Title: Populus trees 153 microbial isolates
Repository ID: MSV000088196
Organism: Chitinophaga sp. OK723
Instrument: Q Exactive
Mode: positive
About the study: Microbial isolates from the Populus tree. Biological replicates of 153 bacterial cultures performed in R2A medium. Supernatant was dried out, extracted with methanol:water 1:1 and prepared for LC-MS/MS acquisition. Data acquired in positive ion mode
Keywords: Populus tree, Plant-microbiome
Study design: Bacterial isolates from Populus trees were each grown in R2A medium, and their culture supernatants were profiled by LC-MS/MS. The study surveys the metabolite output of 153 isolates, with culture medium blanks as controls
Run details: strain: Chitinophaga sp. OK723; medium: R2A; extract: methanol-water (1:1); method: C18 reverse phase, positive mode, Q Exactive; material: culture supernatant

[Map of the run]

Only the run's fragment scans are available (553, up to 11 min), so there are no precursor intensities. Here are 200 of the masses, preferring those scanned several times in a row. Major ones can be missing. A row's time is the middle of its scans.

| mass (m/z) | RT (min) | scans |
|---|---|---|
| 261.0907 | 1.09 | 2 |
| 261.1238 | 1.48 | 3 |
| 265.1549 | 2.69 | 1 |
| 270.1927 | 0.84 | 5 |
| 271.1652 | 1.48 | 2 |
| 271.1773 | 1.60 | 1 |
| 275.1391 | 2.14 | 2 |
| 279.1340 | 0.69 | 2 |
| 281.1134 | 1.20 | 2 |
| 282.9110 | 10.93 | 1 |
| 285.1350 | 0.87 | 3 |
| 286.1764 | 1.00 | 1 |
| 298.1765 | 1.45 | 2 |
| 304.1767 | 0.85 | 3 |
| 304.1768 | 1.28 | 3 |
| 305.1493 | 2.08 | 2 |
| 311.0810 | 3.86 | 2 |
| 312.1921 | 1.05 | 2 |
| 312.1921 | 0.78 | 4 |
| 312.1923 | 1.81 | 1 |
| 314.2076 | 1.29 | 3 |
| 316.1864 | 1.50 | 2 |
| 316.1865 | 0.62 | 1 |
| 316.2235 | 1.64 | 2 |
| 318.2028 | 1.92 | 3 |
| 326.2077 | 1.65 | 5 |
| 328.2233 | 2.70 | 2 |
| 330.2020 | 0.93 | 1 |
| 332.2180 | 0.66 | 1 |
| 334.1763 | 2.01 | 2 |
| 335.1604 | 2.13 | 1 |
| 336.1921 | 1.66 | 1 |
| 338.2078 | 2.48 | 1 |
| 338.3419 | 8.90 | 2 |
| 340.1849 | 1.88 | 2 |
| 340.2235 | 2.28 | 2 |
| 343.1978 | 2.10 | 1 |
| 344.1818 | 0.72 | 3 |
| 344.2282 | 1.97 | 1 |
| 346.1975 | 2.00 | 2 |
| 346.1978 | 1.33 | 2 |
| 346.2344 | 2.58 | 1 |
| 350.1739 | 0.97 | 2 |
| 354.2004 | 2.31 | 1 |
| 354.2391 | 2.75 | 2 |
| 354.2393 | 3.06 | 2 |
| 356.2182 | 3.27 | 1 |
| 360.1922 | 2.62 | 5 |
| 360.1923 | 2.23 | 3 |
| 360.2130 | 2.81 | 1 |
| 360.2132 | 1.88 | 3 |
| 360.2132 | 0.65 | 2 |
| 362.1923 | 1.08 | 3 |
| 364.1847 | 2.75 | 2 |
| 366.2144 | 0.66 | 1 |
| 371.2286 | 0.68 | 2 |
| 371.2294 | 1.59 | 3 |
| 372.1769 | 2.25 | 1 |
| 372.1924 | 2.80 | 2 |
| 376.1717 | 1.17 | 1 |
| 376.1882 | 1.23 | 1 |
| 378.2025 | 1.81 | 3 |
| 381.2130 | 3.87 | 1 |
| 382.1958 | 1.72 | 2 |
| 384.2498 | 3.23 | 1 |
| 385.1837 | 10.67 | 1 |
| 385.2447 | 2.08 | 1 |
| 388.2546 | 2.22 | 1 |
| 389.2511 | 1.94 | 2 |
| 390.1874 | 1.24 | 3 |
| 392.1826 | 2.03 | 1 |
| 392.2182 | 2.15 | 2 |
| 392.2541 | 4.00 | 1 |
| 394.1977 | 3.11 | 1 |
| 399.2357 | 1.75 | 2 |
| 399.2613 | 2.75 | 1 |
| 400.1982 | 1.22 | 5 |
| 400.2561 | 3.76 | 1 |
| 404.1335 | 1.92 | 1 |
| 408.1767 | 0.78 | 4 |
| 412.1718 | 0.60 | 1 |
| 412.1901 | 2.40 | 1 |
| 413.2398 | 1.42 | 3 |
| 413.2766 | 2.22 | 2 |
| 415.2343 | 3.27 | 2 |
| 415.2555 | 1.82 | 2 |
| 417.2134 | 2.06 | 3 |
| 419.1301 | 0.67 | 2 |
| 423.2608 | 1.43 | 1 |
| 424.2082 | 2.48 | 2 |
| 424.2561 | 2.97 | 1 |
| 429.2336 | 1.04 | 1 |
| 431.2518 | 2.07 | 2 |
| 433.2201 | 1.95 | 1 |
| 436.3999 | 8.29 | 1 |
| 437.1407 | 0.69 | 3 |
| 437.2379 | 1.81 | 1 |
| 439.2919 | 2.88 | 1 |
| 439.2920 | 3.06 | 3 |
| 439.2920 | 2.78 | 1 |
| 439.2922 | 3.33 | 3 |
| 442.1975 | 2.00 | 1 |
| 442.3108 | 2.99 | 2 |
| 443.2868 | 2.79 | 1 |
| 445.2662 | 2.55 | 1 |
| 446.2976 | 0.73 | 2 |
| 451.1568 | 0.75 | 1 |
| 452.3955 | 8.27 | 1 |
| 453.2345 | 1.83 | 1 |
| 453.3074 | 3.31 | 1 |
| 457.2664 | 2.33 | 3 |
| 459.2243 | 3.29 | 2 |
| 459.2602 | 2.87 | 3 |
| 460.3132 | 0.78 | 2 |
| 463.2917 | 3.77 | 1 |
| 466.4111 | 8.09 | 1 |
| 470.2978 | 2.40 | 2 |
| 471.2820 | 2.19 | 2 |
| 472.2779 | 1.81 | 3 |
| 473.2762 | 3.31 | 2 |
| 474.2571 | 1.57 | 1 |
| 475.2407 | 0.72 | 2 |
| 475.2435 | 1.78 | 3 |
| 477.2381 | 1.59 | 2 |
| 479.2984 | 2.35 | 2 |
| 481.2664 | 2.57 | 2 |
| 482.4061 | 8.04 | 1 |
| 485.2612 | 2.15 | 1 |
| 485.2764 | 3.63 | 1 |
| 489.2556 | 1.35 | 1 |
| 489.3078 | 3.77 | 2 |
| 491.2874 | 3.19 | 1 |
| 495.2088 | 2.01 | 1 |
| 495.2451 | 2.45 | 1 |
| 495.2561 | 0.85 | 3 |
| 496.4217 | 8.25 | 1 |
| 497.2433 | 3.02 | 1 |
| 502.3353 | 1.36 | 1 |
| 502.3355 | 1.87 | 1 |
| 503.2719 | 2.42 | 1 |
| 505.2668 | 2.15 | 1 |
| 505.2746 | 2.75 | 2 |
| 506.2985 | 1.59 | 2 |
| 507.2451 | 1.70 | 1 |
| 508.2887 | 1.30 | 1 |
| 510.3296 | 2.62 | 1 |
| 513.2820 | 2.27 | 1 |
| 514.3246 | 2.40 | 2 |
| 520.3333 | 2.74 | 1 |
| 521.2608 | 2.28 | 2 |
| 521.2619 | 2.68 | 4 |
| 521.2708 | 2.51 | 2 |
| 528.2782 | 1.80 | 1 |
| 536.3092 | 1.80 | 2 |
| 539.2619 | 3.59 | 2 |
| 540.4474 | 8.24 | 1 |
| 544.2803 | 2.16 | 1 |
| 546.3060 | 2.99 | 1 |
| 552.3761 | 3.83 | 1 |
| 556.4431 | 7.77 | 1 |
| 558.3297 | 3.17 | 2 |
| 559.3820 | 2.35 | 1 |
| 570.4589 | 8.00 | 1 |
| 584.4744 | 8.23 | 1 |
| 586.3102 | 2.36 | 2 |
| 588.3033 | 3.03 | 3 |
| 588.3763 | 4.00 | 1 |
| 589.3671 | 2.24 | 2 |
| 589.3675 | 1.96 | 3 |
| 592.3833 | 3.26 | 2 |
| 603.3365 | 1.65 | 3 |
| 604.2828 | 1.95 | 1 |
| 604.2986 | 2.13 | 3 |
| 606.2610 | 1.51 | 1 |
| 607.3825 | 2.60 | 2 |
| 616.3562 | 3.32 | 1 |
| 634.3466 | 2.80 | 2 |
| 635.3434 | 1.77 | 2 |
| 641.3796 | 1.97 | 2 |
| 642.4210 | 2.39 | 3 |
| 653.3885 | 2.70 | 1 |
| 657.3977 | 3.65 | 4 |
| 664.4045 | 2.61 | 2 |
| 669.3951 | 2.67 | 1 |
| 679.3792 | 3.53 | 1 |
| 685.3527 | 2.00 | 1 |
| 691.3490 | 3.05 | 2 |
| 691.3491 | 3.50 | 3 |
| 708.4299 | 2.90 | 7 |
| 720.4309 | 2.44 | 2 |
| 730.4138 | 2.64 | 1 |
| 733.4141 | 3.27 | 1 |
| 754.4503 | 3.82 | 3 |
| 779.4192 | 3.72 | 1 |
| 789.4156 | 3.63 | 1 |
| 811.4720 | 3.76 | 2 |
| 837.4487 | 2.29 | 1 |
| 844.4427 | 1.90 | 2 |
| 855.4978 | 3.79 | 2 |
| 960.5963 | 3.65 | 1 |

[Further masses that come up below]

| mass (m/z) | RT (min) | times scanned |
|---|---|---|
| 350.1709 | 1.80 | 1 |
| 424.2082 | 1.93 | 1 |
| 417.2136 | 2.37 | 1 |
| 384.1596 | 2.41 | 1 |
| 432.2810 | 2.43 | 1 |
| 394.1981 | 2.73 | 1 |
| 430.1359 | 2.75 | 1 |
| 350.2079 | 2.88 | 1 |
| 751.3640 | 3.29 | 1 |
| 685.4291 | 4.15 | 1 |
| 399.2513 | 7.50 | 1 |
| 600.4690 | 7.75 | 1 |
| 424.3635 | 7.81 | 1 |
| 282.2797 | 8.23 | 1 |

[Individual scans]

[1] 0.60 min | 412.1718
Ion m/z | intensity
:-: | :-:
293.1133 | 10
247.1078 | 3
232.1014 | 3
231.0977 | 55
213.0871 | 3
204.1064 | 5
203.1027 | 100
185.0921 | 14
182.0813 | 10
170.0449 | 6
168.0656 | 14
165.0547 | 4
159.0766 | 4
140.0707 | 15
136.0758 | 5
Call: [M+H]+ of C18H25N3O8; a weak lead is Thr-Glu-Tyr, CC(O)C(N)C(=O)NC(CCC(=O)O)C(=O)NC(Cc1ccc(O)cc1)C(=O)O or something close to it. Confidence 0.52.
Possible structures for C18H25N3O8 [M+H]+ (probability):
Thr-Glu-Tyr, CC(O)C(N)C(=O)NC(CCC(=O)O)C(=O)NC(Cc1ccc(O)cc1)C(=O)O 25%
not listed 75%
Peak assignments:
136.0758 C8H10NO+
140.0707 C7H10NO2+
165.0547 C9H9O3+
168.0656 C8H10NO3+
170.0449 C7H8NO4+
182.0813 C9H12NO3+
185.0921 C8H13N2O3+
203.1027 C8H15N2O4+
231.0977 C9H15N2O5+
293.1133 C14H17N2O5+

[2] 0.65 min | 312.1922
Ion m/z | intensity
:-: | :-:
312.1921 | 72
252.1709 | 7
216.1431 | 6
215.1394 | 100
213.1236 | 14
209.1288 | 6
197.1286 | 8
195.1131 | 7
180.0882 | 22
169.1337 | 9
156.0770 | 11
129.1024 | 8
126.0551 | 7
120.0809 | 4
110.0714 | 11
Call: [M+H]+ of C15H25N3O4; a weak lead is Pro-Pro-Val, CC(C)C(NC(=O)C1CCCN1C(=O)C1CCCN1)C(=O)O or something close to it. Confidence 0.52.
Possible structures for C15H25N3O4 [M+H]+ (probability):
Pro-Pro-Val, CC(C)C(NC(=O)C1CCCN1C(=O)C1CCCN1)C(=O)O 38%
Pro-Val-Pro, CC(C)C(NC(=O)C1CCCN1)C(=O)N1CCCC1C(=O)O 5%
not listed 57%
Peak assignments:
110.0714 C5H8N3+
126.0551 C6H8NO2+
156.0770 C6H10N3O2+
169.1337 C9H17N2O+
195.1131 C10H15N2O2+
197.1286 C10H17N2O2+
209.1288 C11H17N2O2+
213.1236 C10H17N2O3+
215.1394 C10H19N2O3+
252.1709 C13H22N3O2+
312.1921 C15H26N3O4+ precursor

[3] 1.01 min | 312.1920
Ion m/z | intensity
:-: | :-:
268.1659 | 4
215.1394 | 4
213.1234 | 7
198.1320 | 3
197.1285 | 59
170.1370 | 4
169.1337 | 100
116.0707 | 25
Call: [M+H]+ of C15H25N3O4; a weak lead is Pro-Val-Pro, CC(C)C(NC(=O)C1CCCN1)C(=O)N1CCCC1C(=O)O or something close to it. Confidence 0.52. Class: Carboxylic acids and derivatives.
Possible structures for C15H25N3O4 [M+H]+ (probability):
Pro-Val-Pro, CC(C)C(NC(=O)C1CCCN1)C(=O)N1CCCC1C(=O)O 42%
Val-pro-pro, CC(C)C(N)C(=O)N1CCCC1C(=O)N1CCCC1C(=O)O 11%
not listed 47%
Peak assignments:
116.0707 C5H10NO2+
169.1337 C9H17N2O+
197.1285 C10H17N2O2+
213.1234 C10H17N2O3+

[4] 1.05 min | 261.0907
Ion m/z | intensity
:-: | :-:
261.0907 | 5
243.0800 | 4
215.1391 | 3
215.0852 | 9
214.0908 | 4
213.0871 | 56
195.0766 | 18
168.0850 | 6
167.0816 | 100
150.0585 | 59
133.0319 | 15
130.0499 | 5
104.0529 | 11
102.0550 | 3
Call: [M+H]+, C10H16N2O4S, CSCCC(NC(=O)C1CCC(=O)N1)C(=O)O, PyroGlu-Met [level 2].
Peak assignments:
102.0550 C4H8NO2+
104.0529 C4H10NS+
130.0499 C5H8NO3+
133.0319 C5H9O2S+ (*C(CCSC)C(=O)O)
150.0585 C5H12NO2S+ (*NC(CCSC)C(=O)O)
167.0816 C8H11N2O2+
195.0766 C9H11N2O3+
213.0871 C9H13N2O4+
215.0852 C9H15N2O2S+
243.0800 C10H15N2O3S+
261.0907 C10H17N2O4S+ precursor

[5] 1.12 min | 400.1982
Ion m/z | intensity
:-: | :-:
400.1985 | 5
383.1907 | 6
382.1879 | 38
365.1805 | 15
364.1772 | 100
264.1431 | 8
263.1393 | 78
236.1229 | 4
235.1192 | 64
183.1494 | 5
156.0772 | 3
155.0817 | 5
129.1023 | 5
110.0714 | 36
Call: [M+H]+ of C20H25N5O4; a weak lead is NC(Cc1cnc[nH]1)C(=O)N1CCCC1C(=O)NC(Cc1ccccc1)C(=O)O or something close to it. Confidence 0.63. Class: Polypeptides.
Peak assignments:
110.0714 C5H8N3+
155.0817 C7H11N2O2+
183.1494 C10H19N2O+
235.1192 C11H15N4O2+
263.1393 C14H19N2O3+
364.1772 C20H22N5O2+
382.1879 C20H24N5O3+
400.1985 C20H26N5O4+ precursor

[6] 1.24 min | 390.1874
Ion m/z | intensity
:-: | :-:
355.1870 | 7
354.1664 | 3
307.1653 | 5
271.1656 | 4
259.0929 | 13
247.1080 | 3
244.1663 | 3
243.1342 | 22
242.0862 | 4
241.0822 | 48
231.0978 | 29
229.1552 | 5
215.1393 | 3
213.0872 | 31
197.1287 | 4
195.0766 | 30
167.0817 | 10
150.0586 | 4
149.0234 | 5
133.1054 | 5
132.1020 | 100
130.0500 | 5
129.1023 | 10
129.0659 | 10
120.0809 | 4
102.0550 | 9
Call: [M+H]+ of C16H27N3O8; a weak lead is Glu-Ile-Glu, CCC(C)C(NC(=O)C(N)CCC(=O)O)C(=O)NC(CCC(=O)O)C(=O)O or something close to it. Confidence 0.51.
Peak assignments:
102.0550 C4H8NO2+
120.0809 C8H10N+
129.0659 C5H9N2O2+
130.0500 C5H8NO3+
132.1020 C6H14NO2+
149.0234 C8H5O3+
167.0817 C8H11N2O2+
195.0766 C9H11N2O3+
197.1287 C10H17N2O2+
213.0872 C9H13N2O4+
229.1552 C11H21N2O3+
231.0978 C9H15N2O5+
241.0822 C10H13N2O5+
243.1342 C11H19N2O4+
259.0929 C10H15N2O6+

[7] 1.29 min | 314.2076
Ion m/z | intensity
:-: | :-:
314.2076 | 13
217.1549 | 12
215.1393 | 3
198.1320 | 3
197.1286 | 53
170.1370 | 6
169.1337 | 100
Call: Likely Pro-Val-Val, CC(C)C(NC(=O)C(NC(=O)C1CCCN1)C(C)C)C(=O)O or a close isomer (C15H27N3O4, [M+H]+). Confidence 0.79. Class: Polypeptides.
Peak assignments:
169.1337 C9H17N2O+
197.1286 C10H17N2O2+
217.1549 C10H21N2O3+
314.2076 C15H28N3O4+ precursor

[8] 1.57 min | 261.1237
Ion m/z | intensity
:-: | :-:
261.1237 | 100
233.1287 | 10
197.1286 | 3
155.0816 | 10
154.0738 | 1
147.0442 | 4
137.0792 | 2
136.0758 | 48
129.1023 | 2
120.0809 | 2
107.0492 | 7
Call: C14H16N2O3, [M+H]+: cyclo(tyrosyl-prolyl) or an isomer (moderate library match). O=C1C(Cc2ccc(O)cc2)N=C(O)C2CCCN12.
Peak assignments:
107.0492 C7H7O+
136.0758 C8H10NO+
147.0442 C9H7O2+
155.0816 C7H11N2O2+
233.1287 C13H17N2O2+
261.1237 C14H17N2O3+ precursor

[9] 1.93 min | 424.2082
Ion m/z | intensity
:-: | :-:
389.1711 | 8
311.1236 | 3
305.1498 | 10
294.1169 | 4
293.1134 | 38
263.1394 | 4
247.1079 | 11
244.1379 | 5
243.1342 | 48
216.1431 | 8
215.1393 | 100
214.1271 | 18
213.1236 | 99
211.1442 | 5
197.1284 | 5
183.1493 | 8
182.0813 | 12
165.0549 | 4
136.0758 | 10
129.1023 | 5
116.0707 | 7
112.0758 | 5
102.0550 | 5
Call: [M+H]+ of C20H29N3O7; a weak lead is Ile-Tyr-Glu, CCC(C)C(N)C(=O)NC(Cc1ccc(O)cc1)C(=O)NC(CCC(=O)O)C(=O)O or something close to it. Confidence 0.52.
Peak assignments:
102.0550 C4H8NO2+
112.0758 C6H10NO+
116.0707 C5H10NO2+
136.0758 C8H10NO+
182.0813 C9H12NO3+
183.1493 C10H19N2O+
197.1284 C10H17N2O2+
211.1442 C11H19N2O2+
213.1236 C10H17N2O3+
215.1393 C10H19N2O3+
243.1342 C11H19N2O4+
247.1079 C13H15N2O3+
293.1134 C14H17N2O5+
305.1498 C16H21N2O4+
389.1711 C20H25N2O6+

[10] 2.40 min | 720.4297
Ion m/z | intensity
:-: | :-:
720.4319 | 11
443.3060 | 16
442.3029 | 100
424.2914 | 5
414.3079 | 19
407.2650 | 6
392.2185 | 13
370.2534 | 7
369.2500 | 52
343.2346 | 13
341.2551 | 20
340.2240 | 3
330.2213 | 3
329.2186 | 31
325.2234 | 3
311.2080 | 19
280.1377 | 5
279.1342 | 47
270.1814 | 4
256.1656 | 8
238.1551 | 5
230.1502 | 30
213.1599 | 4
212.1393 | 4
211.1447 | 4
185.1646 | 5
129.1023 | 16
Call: [M+H]+ of C35H57N7O9; a weak lead is CCC(C)C(NC(=O)C(NC(=O)C(CCCCN)NC(=O)C(N)C(C)O)C(C)C)C(=O)N1CCCC1C(=O)NC(Cc1ccc(O)cc1)C(=O)O or something close to it. Confidence 0.50.
Peak assignments:
185.1646 C10H21N2O+
211.1447 C11H19N2O2+
212.1393 C10H18N3O2+
230.1502 C10H20N3O3+
238.1551 C12H20N3O2+
256.1656 C12H22N3O3+
270.1814 C13H24N3O3+
279.1342 C14H19N2O4+
311.2080 C15H27N4O3+
329.2186 C15H29N4O4+
341.2551 C17H33N4O3+
343.2346 C16H31N4O4+
414.3079 C20H40N5O4+
720.4319 C35H58N7O9+ precursor

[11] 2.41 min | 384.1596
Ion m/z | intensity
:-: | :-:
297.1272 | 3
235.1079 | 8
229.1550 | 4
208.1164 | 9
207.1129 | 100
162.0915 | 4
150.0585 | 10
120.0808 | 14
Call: Likely Ser-Phe-Met, CSCCC(NC(=O)C(Cc1ccccc1)NC(=O)C(N)CO)C(=O)O or a close isomer (C17H25N3O5S, [M+H]+). Confidence 0.72.
Peak assignments:
120.0808 C8H10N+
150.0585 C5H12NO2S+
162.0915 C10H12NO+
207.1129 C11H15N2O2+
235.1079 C12H15N2O3+

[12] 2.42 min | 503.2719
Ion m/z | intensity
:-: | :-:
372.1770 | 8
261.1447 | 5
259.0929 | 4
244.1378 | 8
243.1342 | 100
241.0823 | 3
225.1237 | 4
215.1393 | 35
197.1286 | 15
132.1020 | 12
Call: [M+H]+ of C22H38N4O9; a weak lead is CC(C)CC(N)C(=O)NC(CCC(=O)O)C(=O)NC(CCC(=O)O)C(=O)NC(CC(C)C)C(=O)O or something close to it. Confidence 0.51.
Possible structures for C22H38N4O9 [M+H]+ (probability):
CC(C)CC(N)C(=O)NC(CCC(=O)O)C(=O)NC(CCC(=O)O)C(=O)NC(CC(C)C)C(=O)O 16%
not listed 84%
Peak assignments:
132.1020 C6H14NO2+
197.1286 C10H17N2O2+
215.1393 C10H19N2O3+
225.1237 C11H17N2O3+
243.1342 C11H19N2O4+
259.0929 C10H15N2O6+
261.1447 C11H21N2O5+
372.1770 C16H26N3O7+

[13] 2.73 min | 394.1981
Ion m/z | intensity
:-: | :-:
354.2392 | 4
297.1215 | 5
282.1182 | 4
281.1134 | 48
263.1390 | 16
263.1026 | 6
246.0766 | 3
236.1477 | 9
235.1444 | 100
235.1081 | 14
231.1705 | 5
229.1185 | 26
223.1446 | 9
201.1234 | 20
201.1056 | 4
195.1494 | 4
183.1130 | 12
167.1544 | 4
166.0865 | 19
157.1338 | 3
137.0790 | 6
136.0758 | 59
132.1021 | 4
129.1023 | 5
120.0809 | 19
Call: [M+H]+ of C19H27N3O6; a weak lead is Leu-Asp-Phe, CC(C)CC(N)C(=O)NC(CC(=O)O)C(=O)NC(Cc1ccccc1)C(=O)O or something close to it. Confidence 0.50.
Peak assignments:
120.0809 C8H10N+
132.1021 C6H14NO2+
136.0758 C8H10NO+
166.0865 C9H12NO2+
167.1544 C10H19N2+
183.1130 C9H15N2O2+
195.1494 C11H19N2O+
201.1234 C9H17N2O3+
223.1446 C12H19N2O2+
229.1185 C10H17N2O4+
231.1705 C11H23N2O3+
235.1081 C12H15N2O3+
235.1444 C13H19N2O2+
263.1026 C13H15N2O4+
263.1390 C14H19N2O3+
281.1134 C13H17N2O5+

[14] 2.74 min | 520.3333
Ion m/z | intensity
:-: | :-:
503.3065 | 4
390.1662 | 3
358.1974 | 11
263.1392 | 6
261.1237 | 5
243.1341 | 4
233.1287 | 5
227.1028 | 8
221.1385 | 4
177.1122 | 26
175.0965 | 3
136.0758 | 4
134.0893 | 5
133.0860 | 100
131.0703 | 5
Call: Likely undecaethylene glycol, OCCOCCOCCOCCOCCOCCOCCOCCOCCOCCOCCO or a close isomer (C22H46O12, [M+NH4]+). Confidence 0.78.
Possible structures for C22H46O12 [M+NH4]+ (probability):
undecaethylene glycol, OCCOCCOCCOCCOCCOCCOCCOCCOCCOCCOCCO 39%
not listed 61%
Peak assignments:
131.0703 C6H11O3+
133.0860 C6H13O3+
177.1122 C8H17O4+

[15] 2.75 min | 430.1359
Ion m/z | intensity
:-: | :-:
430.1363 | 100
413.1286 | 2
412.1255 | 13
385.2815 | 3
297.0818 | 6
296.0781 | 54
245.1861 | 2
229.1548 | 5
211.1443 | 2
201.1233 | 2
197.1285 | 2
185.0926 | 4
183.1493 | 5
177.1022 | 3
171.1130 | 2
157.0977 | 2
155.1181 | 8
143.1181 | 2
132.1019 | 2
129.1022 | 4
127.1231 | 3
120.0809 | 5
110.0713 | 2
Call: Tentatively O=c1[nH]c(=O)c2nc(-c3c[nH]c4ccccc34)c(=O)n(CC(O)C(O)C(O)CO)c2[nH]1 (C19H19N5O7, [M+H]+). Confidence 0.56.
Possible structures for C19H19N5O7 [M+H]+ (probability):
O=c1[nH]c(=O)c2nc(-c3c[nH]c4ccccc34)c(=O)n(CC(O)C(O)C(O)CO)c2[nH]1 56%
not listed 44%
Peak assignments:
110.0713 C5H8N3+
120.0809 C8H10N+
157.0977 C7H13N2O2+
177.1022 C10H13N2O+
185.0926 C8H13N2O3+
296.0781 C14H10N5O3+
412.1255 C19H18N5O6+
430.1363 C19H20N5O7+ precursor

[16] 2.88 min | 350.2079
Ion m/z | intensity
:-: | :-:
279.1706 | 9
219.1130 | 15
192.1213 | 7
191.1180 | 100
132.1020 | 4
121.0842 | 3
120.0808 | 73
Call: [M+H]+ of C18H27N3O4; a weak lead is Ala-Phe-Leu, CC(C)CC(NC(=O)C(Cc1ccccc1)NC(=O)C(C)N)C(=O)O or something close to it. Confidence 0.51.
Possible structures for C18H27N3O4 [M+H]+ (probability):
Ala-Phe-Leu, CC(C)CC(NC(=O)C(Cc1ccccc1)NC(=O)C(C)N)C(=O)O 11%
Ala-Phe-Ile, CCC(C)C(NC(=O)C(Cc1ccccc1)NC(=O)C(C)N)C(=O)O 6%
not listed 83%
Peak assignments:
120.0808 C8H10N+
132.1020 C6H14NO2+
191.1180 C11H15N2O+
219.1130 C12H15N2O2+
279.1706 C15H23N2O3+

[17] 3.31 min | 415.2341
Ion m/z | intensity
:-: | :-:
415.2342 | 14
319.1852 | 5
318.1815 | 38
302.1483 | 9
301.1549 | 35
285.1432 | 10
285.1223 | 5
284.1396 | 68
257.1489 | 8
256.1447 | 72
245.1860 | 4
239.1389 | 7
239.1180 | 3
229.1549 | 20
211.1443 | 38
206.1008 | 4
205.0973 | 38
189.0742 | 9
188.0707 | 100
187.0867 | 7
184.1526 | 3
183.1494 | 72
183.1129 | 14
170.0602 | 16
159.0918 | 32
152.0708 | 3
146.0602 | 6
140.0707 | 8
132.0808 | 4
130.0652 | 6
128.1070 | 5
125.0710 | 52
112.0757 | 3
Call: [M+H]+ of C22H30N4O4; a weak lead is CCC(C)C(NC(=O)C(Cc1c[nH]c2ccccc12)NC(=O)C1CCCN1)C(=O)O or something close to it. Confidence 0.51.
Peak assignments:
125.0710 C6H9N2O+
128.1070 C7H14NO+
130.0652 C9H8N+
140.0707 C7H10NO2+
146.0602 C9H8NO+
159.0918 C10H11N2+
170.0602 C11H8NO+
183.1129 C9H15N2O2+
183.1494 C10H19N2O+
187.0867 C11H11N2O+
188.0707 C11H10NO2+
205.0973 C11H13N2O2+
211.1443 C11H19N2O2+
229.1549 C11H21N2O3+
239.1389 C12H19N2O3+
245.1860 C12H25N2O3+
256.1447 C15H18N3O+
284.1396 C16H18N3O2+
301.1549 C17H21N2O3+
318.1815 C17H24N3O3+
415.2342 C22H31N4O4+ precursor

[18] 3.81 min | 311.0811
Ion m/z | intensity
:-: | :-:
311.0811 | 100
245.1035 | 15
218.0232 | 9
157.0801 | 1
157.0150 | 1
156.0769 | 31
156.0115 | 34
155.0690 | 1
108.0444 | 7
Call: Sulfadimethoxine, C12H14N4O4S, [M+H]+, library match (level 2). SMILES COc1cc(NS(=O)(=O)c2ccc(N)cc2)nc(OC)n1.
Peak assignments:
108.0444 C6H6NO+
156.0115 C6H6NO2S+ (*S(=O)(=O)c1ccc(N)cc1)
156.0769 C6H10N3O2+ (*Nc1cc(OC)nc(OC)n1)
218.0232 C6H8N3O4S+ (*S(=O)(=O)Nc1cc(OC)nc(OC)n1)
245.1035 C12H13N4O2+
311.0811 C12H15N4O4S+ precursor

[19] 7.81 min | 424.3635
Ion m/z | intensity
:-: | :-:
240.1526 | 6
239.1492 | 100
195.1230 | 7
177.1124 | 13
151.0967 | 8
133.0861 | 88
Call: Likely Laureth-5, CCCCCCCCCCCCOCCOCCOCCOCCOCCO or a close isomer (C22H46O6, [M+NH4]+). Confidence 0.79. Class: Organooxygen compounds.
Possible structures for C22H46O6 [M+NH4]+ (probability):
Laureth-5, CCCCCCCCCCCCOCCOCCOCCOCCOCCO 44%
CCCCCCCCCCC(C)OCCOCCOCCOCCOCCO 17%
CCCCCCCCCC(CC)OCCOCCOCCOCCOCCO 4%
CCCCCCCC(CCCC)OCCOCCOCCOCCOCCO 3%
not listed 32%
Peak assignments:
151.0967 C6H15O4+
195.1230 C8H19O5+
239.1492 C10H23O6+

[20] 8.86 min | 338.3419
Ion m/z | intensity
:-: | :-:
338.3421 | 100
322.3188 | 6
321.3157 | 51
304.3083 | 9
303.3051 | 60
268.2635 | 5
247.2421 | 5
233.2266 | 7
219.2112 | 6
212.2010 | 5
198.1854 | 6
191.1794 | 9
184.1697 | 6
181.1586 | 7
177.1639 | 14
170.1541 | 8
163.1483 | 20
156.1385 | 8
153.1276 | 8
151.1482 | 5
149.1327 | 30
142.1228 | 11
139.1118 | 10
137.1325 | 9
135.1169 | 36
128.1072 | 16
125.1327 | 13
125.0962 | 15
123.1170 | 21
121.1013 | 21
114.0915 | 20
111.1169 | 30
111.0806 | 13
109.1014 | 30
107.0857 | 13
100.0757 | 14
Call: Lipid FA 22:1 amide (C22H43NO, [M+H]+), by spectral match.
Peak assignments:
109.1014 C8H13+
111.1169 C8H15+
114.0915 C6H12NO+
121.1013 C9H13+
123.1170 C9H15+
125.1327 C9H17+
128.1072 C7H14NO+
135.1169 C10H15+
137.1325 C10H17+
139.1118 C9H15O+
142.1228 C8H16NO+
149.1327 C11H17+
151.1482 C11H19+
153.1276 C10H17O+
156.1385 C9H18NO+
163.1483 C12H19+
170.1541 C10H20NO+
177.1639 C13H21+
181.1586 C12H21O+
184.1697 C11H22NO+
198.1854 C12H24NO+
212.2010 C13H26NO+
268.2635 C17H34NO+
303.3051 C22H39+
321.3157 C22H41O+
338.3421 C22H44NO+ precursor

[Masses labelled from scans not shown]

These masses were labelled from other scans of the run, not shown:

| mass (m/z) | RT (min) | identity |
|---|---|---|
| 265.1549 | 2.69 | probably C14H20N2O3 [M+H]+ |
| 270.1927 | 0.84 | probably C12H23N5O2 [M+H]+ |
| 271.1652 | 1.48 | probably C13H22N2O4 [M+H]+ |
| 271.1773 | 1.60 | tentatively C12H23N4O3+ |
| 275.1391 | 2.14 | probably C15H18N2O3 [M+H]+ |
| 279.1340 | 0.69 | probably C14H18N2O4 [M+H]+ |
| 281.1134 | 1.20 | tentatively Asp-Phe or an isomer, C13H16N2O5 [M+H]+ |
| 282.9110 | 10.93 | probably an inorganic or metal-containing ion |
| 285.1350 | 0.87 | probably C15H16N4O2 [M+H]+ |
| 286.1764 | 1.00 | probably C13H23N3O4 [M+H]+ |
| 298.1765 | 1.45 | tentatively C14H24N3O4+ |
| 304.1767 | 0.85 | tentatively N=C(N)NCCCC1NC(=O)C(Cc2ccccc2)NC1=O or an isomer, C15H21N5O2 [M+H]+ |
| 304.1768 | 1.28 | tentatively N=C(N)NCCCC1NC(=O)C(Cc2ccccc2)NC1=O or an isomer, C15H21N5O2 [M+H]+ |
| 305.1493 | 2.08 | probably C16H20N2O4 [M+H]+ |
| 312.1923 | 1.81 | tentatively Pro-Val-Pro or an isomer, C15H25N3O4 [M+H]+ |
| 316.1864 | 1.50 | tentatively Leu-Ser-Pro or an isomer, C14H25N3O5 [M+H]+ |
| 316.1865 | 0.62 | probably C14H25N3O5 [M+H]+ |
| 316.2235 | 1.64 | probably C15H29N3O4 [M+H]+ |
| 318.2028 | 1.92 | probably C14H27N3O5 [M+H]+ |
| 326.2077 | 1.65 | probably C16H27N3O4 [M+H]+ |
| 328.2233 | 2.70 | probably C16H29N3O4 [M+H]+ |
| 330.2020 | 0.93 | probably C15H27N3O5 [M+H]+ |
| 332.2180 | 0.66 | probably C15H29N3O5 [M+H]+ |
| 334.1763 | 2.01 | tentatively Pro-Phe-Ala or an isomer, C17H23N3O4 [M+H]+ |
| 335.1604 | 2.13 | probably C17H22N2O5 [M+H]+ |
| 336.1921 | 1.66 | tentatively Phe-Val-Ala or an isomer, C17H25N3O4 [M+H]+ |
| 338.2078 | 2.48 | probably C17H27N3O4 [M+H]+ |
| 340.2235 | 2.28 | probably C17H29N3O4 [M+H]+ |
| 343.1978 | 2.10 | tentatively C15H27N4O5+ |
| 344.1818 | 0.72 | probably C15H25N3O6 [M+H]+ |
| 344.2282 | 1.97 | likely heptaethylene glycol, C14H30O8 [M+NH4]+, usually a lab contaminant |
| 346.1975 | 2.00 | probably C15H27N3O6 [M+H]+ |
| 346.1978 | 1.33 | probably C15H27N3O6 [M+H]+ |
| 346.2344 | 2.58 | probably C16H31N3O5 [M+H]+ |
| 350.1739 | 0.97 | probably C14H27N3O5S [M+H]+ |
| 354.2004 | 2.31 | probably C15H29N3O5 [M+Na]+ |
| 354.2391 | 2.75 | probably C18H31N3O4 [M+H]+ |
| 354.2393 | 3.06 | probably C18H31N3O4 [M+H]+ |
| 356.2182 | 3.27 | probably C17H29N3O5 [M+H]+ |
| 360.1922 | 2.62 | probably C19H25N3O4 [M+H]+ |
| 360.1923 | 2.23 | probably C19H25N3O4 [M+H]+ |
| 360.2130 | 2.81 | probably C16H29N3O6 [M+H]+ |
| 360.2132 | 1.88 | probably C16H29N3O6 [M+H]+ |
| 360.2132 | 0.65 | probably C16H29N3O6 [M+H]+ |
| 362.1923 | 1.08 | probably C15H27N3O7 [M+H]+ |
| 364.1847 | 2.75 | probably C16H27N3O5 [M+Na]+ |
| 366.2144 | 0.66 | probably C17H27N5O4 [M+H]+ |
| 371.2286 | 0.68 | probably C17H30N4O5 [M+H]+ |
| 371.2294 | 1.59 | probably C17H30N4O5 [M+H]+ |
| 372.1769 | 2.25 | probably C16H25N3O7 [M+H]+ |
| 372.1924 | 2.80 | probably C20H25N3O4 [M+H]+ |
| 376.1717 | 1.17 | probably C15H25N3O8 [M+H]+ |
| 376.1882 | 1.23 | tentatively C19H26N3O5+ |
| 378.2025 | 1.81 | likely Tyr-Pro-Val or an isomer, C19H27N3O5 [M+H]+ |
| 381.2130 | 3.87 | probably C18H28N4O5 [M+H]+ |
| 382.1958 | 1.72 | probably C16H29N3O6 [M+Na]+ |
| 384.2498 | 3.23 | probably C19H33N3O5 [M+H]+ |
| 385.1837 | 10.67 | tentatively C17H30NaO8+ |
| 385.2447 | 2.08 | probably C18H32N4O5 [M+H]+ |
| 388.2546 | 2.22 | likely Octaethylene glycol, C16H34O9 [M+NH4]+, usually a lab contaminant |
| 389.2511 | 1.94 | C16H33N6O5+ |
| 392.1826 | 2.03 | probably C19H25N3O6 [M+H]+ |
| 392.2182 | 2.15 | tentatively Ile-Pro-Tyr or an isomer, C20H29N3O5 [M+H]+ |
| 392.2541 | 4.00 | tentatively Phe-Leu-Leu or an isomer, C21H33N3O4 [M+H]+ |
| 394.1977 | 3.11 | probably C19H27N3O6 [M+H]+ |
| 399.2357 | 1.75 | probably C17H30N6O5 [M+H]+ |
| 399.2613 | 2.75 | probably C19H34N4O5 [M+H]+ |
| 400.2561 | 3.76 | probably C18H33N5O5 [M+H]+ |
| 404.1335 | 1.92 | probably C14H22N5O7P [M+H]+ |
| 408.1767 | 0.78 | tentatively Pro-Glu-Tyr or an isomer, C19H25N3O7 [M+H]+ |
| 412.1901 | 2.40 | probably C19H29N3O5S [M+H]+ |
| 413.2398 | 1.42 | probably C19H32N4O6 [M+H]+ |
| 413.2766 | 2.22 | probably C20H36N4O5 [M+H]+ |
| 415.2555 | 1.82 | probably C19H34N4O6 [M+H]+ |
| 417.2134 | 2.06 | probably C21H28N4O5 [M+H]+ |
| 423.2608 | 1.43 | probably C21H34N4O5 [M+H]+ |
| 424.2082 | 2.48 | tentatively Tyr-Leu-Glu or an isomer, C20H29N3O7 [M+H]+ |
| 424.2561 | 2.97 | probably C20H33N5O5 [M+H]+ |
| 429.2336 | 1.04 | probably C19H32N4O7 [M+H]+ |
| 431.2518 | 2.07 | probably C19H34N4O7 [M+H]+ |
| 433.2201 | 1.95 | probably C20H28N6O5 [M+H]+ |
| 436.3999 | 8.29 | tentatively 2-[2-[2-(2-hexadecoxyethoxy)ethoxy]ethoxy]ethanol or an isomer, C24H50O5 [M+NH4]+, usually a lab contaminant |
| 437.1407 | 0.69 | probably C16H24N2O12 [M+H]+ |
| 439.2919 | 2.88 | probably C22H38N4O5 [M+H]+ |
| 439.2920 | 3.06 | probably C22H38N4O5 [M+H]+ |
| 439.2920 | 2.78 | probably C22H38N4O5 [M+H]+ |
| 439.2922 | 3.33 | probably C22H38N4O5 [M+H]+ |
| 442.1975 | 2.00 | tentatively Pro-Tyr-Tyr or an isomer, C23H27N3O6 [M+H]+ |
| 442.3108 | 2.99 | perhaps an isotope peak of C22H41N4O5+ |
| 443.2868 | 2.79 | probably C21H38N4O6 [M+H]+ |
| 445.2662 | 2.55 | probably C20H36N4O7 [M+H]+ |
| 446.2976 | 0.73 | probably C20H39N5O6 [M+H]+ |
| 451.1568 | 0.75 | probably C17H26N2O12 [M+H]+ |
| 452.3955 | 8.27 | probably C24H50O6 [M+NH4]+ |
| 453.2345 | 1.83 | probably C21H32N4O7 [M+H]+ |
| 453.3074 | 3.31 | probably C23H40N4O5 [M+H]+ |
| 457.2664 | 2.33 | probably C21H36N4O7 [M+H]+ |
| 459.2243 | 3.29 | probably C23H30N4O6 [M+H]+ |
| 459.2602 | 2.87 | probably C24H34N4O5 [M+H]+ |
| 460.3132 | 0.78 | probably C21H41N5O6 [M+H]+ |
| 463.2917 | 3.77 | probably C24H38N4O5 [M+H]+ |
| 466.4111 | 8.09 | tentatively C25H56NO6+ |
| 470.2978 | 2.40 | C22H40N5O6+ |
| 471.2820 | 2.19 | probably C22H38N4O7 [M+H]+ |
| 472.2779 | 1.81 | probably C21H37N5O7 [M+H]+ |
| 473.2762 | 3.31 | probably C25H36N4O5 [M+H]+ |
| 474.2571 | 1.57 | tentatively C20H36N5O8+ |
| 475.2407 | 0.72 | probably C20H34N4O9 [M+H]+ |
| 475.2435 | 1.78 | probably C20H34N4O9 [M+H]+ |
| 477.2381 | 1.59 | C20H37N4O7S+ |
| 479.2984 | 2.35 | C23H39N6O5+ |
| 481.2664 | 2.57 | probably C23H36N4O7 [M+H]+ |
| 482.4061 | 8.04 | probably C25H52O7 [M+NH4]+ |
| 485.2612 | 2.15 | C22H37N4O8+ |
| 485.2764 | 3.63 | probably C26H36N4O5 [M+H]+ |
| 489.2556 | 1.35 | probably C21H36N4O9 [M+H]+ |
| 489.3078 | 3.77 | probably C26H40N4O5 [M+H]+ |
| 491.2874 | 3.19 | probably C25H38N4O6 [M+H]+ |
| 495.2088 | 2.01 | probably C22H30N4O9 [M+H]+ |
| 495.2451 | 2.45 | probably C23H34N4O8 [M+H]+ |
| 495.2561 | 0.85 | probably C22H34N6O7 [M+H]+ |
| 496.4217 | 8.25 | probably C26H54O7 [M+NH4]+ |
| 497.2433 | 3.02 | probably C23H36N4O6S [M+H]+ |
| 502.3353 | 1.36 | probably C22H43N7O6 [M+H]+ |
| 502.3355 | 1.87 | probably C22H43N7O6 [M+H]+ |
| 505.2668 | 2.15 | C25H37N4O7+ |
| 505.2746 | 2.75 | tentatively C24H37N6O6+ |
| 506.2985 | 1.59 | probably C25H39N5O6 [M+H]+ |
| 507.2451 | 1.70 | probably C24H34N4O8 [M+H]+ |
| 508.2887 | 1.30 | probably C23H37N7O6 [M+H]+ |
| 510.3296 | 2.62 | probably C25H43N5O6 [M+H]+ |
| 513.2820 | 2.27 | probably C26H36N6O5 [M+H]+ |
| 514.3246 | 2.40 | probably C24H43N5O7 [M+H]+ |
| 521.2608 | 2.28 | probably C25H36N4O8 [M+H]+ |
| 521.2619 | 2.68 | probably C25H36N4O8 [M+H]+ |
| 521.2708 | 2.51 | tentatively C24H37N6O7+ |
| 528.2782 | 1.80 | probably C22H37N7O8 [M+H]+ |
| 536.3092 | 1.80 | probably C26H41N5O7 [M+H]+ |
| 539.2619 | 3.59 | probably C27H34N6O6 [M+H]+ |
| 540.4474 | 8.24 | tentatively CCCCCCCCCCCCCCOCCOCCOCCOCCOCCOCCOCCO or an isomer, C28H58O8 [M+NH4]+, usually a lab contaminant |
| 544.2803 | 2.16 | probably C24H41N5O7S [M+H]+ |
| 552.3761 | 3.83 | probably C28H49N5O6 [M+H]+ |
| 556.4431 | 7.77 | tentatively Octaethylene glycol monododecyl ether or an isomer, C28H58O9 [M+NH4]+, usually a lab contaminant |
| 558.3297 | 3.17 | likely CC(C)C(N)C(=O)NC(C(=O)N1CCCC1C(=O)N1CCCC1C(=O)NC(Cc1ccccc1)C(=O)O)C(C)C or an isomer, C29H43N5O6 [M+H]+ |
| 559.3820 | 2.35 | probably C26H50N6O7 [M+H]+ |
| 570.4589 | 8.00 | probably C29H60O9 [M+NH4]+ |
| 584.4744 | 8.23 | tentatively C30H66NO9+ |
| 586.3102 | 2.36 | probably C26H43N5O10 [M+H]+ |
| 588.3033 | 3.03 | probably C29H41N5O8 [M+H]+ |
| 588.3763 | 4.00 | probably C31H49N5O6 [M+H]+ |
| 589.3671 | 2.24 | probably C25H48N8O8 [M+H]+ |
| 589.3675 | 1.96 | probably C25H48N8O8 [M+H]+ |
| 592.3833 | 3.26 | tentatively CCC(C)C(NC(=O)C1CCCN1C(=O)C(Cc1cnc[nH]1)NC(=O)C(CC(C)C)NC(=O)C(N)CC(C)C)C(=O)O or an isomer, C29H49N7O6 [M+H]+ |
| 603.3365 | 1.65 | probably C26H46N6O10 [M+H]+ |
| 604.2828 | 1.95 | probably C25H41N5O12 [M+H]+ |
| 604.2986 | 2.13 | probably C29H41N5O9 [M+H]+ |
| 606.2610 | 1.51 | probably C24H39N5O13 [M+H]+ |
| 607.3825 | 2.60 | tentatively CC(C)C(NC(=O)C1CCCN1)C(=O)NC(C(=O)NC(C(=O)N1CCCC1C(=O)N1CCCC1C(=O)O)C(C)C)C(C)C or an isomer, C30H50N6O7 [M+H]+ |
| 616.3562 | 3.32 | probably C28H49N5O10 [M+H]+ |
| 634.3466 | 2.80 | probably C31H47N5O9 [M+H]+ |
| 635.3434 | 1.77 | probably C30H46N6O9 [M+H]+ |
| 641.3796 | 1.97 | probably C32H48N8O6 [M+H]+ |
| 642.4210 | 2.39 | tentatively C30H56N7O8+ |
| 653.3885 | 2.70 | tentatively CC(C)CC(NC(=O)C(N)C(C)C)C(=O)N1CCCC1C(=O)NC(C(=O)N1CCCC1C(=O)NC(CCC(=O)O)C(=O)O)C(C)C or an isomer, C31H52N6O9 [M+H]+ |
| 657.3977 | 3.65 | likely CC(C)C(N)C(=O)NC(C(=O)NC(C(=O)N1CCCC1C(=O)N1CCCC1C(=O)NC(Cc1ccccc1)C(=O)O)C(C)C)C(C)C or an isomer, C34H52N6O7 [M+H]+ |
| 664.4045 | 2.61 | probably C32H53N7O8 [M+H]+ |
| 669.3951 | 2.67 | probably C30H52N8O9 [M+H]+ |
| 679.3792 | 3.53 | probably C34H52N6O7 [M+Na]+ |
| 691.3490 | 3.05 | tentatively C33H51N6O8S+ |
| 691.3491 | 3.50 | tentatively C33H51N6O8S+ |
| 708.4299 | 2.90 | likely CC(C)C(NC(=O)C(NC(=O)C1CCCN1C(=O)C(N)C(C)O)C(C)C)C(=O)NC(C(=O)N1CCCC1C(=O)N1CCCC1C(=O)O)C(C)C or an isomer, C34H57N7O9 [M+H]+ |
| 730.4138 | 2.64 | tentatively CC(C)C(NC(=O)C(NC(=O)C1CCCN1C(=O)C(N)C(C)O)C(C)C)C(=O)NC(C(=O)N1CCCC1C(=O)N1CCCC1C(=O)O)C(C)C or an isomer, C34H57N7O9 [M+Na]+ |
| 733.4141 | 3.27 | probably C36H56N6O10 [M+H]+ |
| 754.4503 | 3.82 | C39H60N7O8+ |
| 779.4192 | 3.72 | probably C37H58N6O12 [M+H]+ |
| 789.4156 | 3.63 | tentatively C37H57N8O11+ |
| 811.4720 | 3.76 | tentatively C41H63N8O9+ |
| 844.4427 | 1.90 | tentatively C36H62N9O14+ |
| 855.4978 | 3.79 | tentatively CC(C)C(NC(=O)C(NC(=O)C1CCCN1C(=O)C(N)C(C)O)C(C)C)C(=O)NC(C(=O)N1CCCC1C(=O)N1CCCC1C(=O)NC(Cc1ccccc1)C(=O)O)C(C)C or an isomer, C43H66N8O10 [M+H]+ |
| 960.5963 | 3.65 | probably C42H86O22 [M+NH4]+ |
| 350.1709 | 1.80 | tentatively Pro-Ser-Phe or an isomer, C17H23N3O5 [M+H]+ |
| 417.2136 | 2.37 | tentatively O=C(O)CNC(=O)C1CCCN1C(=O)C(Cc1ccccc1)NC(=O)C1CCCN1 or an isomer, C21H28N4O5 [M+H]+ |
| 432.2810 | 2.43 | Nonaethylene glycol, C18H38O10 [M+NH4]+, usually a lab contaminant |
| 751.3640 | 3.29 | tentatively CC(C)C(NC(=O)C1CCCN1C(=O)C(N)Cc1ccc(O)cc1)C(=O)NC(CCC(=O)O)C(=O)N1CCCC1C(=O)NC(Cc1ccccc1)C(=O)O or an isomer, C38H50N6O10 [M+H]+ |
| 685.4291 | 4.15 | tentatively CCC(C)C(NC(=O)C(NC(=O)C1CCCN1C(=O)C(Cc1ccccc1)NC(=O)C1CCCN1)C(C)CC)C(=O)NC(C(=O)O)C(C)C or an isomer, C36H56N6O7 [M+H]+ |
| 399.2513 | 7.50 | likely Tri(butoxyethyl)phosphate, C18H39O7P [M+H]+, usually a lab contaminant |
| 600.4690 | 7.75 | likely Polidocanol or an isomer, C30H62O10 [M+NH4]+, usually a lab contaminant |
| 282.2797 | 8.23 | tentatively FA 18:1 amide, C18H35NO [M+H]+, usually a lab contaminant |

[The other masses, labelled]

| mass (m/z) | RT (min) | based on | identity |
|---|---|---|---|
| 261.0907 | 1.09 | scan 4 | putatively PyroGlu-Met, C10H16N2O4S [M+H]+ |
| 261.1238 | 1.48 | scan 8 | tentatively cyclo(tyrosyl-prolyl) or an isomer, C14H16N2O3 [M+H]+ |
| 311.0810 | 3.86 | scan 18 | putatively Sulfadimethoxine, C12H14N4O4S [M+H]+, often an added standard |
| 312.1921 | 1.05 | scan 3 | tentatively Pro-Val-Pro or an isomer, C15H25N3O4 [M+H]+ |
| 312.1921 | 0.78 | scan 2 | tentatively Pro-Pro-Val or an isomer, C15H25N3O4 [M+H]+ |
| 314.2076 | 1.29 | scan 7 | likely Pro-Val-Val or an isomer, C15H27N3O4 [M+H]+ |
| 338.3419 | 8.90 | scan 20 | putatively FA 22:1 amide, C22H43NO [M+H]+, usually a lab contaminant |
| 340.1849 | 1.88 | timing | probably [M+Na]+ of the molecule that gives 318.2028 (C14H27N3O5) |
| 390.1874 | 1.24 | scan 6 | tentatively Glu-Ile-Glu or an isomer, C16H27N3O8 [M+H]+ |
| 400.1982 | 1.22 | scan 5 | tentatively NC(Cc1cnc[nH]1)C(=O)N1CCCC1C(=O)NC(Cc1ccccc1)C(=O)O or an isomer, C20H25N5O4 [M+H]+ |
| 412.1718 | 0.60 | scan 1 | tentatively Thr-Glu-Tyr or an isomer, C18H25N3O8 [M+H]+ |
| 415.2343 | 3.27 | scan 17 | tentatively CCC(C)C(NC(=O)C(Cc1c[nH]c2ccccc12)NC(=O)C1CCCN1)C(=O)O or an isomer, C22H30N4O4 [M+H]+ |
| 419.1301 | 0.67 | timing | probably [M+H-H2O]+ of the molecule that gives 437.1407 (C16H24N2O12) |
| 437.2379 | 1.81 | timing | probably [M+Na]+ of the molecule that gives 415.2555 (C19H34N4O6) |
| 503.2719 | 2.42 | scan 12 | tentatively CC(C)CC(N)C(=O)NC(CCC(=O)O)C(=O)NC(CCC(=O)O)C(=O)NC(CC(C)C)C(=O)O or an isomer, C22H38N4O9 [M+H]+ |
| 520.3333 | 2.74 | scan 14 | likely undecaethylene glycol or an isomer, C22H46O12 [M+NH4]+, usually a lab contaminant |
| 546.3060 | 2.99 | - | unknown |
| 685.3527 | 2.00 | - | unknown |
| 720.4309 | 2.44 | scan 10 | tentatively CCC(C)C(NC(=O)C(NC(=O)C(CCCCN)NC(=O)C(N)C(C)O)C(C)C)C(=O)N1CCCC1C(=O)NC(Cc1ccc(O)cc1)C(=O)O or an isomer, C35H57N7O9 [M+H]+ |
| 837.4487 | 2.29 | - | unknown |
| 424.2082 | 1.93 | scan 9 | tentatively Ile-Tyr-Glu or an isomer, C20H29N3O7 [M+H]+ |
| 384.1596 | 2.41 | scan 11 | likely Ser-Phe-Met or an isomer, C17H25N3O5S [M+H]+ |
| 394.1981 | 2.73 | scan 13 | tentatively Leu-Asp-Phe or an isomer, C19H27N3O6 [M+H]+ |
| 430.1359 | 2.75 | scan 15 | tentatively O=c1[nH]c(=O)c2nc(-c3c[nH]c4ccccc34)c(=O)n(CC(O)C(O)C(O)CO)c2[nH]1, C19H19N5O7 [M+H]+ |
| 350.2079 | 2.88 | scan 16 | tentatively Ala-Phe-Leu or an isomer, C18H27N3O4 [M+H]+ |
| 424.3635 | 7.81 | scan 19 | likely Laureth-5 or an isomer, C22H46O6 [M+NH4]+, usually a lab contaminant |

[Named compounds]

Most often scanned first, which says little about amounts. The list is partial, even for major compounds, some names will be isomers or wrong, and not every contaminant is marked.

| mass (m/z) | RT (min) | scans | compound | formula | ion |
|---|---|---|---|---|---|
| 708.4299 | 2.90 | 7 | likely CC(C)C(NC(=O)C(NC(=O)C1CCCN1C(=O)C(N)C(C)O)C(C)C)C(=O)NC(C(=O)N1CCCC1C(=O)N1CCCC1C(=O)O)C(C)C or an isomer | C34H57N7O9 | [M+H]+ |
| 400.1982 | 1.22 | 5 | tentatively NC(Cc1cnc[nH]1)C(=O)N1CCCC1C(=O)NC(Cc1ccccc1)C(=O)O or an isomer | C20H25N5O4 | [M+H]+ |
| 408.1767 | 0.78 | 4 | tentatively Pro-Glu-Tyr or an isomer | C19H25N3O7 | [M+H]+ |
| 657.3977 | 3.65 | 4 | likely CC(C)C(N)C(=O)NC(C(=O)NC(C(=O)N1CCCC1C(=O)N1CCCC1C(=O)NC(Cc1ccccc1)C(=O)O)C(C)C)C(C)C or an isomer | C34H52N6O7 | [M+H]+ |
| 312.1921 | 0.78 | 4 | tentatively Pro-Pro-Val or an isomer | C15H25N3O4 | [M+H]+ |
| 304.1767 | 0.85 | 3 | tentatively N=C(N)NCCCC1NC(=O)C(Cc2ccccc2)NC1=O or an isomer | C15H21N5O2 | [M+H]+ |
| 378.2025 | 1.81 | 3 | likely Tyr-Pro-Val or an isomer | C19H27N3O5 | [M+H]+ |
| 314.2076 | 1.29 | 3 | likely Pro-Val-Val or an isomer | C15H27N3O4 | [M+H]+ |
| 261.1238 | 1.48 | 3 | tentatively cyclo(tyrosyl-prolyl) or an isomer | C14H16N2O3 | [M+H]+ |
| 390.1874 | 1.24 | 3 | tentatively Glu-Ile-Glu or an isomer | C16H27N3O8 | [M+H]+ |
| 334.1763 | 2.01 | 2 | tentatively Pro-Phe-Ala or an isomer | C17H23N3O4 | [M+H]+ |
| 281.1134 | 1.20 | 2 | tentatively Asp-Phe or an isomer | C13H16N2O5 | [M+H]+ |
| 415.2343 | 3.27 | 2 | tentatively CCC(C)C(NC(=O)C(Cc1c[nH]c2ccccc12)NC(=O)C1CCCN1)C(=O)O or an isomer | C22H30N4O4 | [M+H]+ |
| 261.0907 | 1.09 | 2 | putatively PyroGlu-Met | C10H16N2O4S | [M+H]+ |
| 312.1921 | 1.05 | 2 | tentatively Pro-Val-Pro or an isomer | C15H25N3O4 | [M+H]+ |
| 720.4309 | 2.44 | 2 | tentatively CCC(C)C(NC(=O)C(NC(=O)C(CCCCN)NC(=O)C(N)C(C)O)C(C)C)C(=O)N1CCCC1C(=O)NC(Cc1ccc(O)cc1)C(=O)O or an isomer | C35H57N7O9 | [M+H]+ |
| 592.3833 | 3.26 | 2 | tentatively CCC(C)C(NC(=O)C1CCCN1C(=O)C(Cc1cnc[nH]1)NC(=O)C(CC(C)C)NC(=O)C(N)CC(C)C)C(=O)O or an isomer | C29H49N7O6 | [M+H]+ |
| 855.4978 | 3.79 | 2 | tentatively CC(C)C(NC(=O)C(NC(=O)C1CCCN1C(=O)C(N)C(C)O)C(C)C)C(=O)NC(C(=O)N1CCCC1C(=O)N1CCCC1C(=O)NC(Cc1ccccc1)C(=O)O)C(C)C or an isomer | C43H66N8O10 | [M+H]+ |
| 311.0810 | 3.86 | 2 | putatively Sulfadimethoxine, often an added standard | C12H14N4O4S | [M+H]+ |
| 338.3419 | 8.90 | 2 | putatively FA 22:1 amide, usually a lab contaminant | C22H43NO | [M+H]+ |
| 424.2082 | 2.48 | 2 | tentatively Tyr-Leu-Glu or an isomer | C20H29N3O7 | [M+H]+ |
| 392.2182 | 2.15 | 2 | tentatively Ile-Pro-Tyr or an isomer | C20H29N3O5 | [M+H]+ |
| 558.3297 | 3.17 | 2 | likely CC(C)C(N)C(=O)NC(C(=O)N1CCCC1C(=O)N1CCCC1C(=O)NC(Cc1ccccc1)C(=O)O)C(C)C or an isomer | C29H43N5O6 | [M+H]+ |
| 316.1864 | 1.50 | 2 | tentatively Leu-Ser-Pro or an isomer | C14H25N3O5 | [M+H]+ |
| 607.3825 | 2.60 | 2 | tentatively CC(C)C(NC(=O)C1CCCN1)C(=O)NC(C(=O)NC(C(=O)N1CCCC1C(=O)N1CCCC1C(=O)O)C(C)C)C(C)C or an isomer | C30H50N6O7 | [M+H]+ |
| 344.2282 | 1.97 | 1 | likely heptaethylene glycol, usually a lab contaminant | C14H30O8 | [M+NH4]+ |
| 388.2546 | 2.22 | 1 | likely Octaethylene glycol, usually a lab contaminant | C16H34O9 | [M+NH4]+ |
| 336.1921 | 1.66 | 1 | tentatively Phe-Val-Ala or an isomer | C17H25N3O4 | [M+H]+ |
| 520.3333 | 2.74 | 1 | likely undecaethylene glycol or an isomer, usually a lab contaminant | C22H46O12 | [M+NH4]+ |
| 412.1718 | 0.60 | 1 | tentatively Thr-Glu-Tyr or an isomer | C18H25N3O8 | [M+H]+ |
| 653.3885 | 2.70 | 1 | tentatively CC(C)CC(NC(=O)C(N)C(C)C)C(=O)N1CCCC1C(=O)NC(C(=O)N1CCCC1C(=O)NC(CCC(=O)O)C(=O)O)C(C)C or an isomer | C31H52N6O9 | [M+H]+ |
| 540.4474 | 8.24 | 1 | tentatively CCCCCCCCCCCCCCOCCOCCOCCOCCOCCOCCOCCO or an isomer, usually a lab contaminant | C28H58O8 | [M+NH4]+ |
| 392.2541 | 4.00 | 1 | tentatively Phe-Leu-Leu or an isomer | C21H33N3O4 | [M+H]+ |
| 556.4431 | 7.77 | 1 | tentatively Octaethylene glycol monododecyl ether or an isomer, usually a lab contaminant | C28H58O9 | [M+NH4]+ |
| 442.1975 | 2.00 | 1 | tentatively Pro-Tyr-Tyr or an isomer | C23H27N3O6 | [M+H]+ |
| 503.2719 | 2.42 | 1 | tentatively CC(C)CC(N)C(=O)NC(CCC(=O)O)C(=O)NC(CCC(=O)O)C(=O)NC(CC(C)C)C(=O)O or an isomer | C22H38N4O9 | [M+H]+ |
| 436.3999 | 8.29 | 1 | tentatively 2-[2-[2-(2-hexadecoxyethoxy)ethoxy]ethoxy]ethanol or an isomer, usually a lab contaminant | C24H50O5 | [M+NH4]+ |
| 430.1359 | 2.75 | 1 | tentatively O=c1[nH]c(=O)c2nc(-c3c[nH]c4ccccc34)c(=O)n(CC(O)C(O)C(O)CO)c2[nH]1 | C19H19N5O7 | [M+H]+ |
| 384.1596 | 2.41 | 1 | likely Ser-Phe-Met or an isomer | C17H25N3O5S | [M+H]+ |
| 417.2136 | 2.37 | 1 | tentatively O=C(O)CNC(=O)C1CCCN1C(=O)C(Cc1ccccc1)NC(=O)C1CCCN1 or an isomer | C21H28N4O5 | [M+H]+ |
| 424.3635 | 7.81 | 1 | likely Laureth-5 or an isomer, usually a lab contaminant | C22H46O6 | [M+NH4]+ |
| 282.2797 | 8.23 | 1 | tentatively FA 18:1 amide, usually a lab contaminant | C18H35NO | [M+H]+ |
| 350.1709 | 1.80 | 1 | tentatively Pro-Ser-Phe or an isomer | C17H23N3O5 | [M+H]+ |
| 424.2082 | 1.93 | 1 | tentatively Ile-Tyr-Glu or an isomer | C20H29N3O7 | [M+H]+ |
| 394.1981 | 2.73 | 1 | tentatively Leu-Asp-Phe or an isomer | C19H27N3O6 | [M+H]+ |
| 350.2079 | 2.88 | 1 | tentatively Ala-Phe-Leu or an isomer | C18H27N3O4 | [M+H]+ |
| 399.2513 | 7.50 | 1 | likely Tri(butoxyethyl)phosphate, usually a lab contaminant | C18H39O7P | [M+H]+ |
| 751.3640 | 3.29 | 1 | tentatively CC(C)C(NC(=O)C1CCCN1C(=O)C(N)Cc1ccc(O)cc1)C(=O)NC(CCC(=O)O)C(=O)N1CCCC1C(=O)NC(Cc1ccccc1)C(=O)O or an isomer | C38H50N6O10 | [M+H]+ |
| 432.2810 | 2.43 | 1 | Nonaethylene glycol, usually a lab contaminant | C18H38O10 | [M+NH4]+ |
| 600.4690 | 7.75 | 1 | likely Polidocanol or an isomer, usually a lab contaminant | C30H62O10 | [M+NH4]+ |
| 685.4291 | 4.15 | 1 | tentatively CCC(C)C(NC(=O)C(NC(=O)C1CCCN1C(=O)C(Cc1ccccc1)NC(=O)C1CCCN1)C(C)CC)C(=O)NC(C(=O)O)C(C)C or an isomer | C36H56N6O7 | [M+H]+ |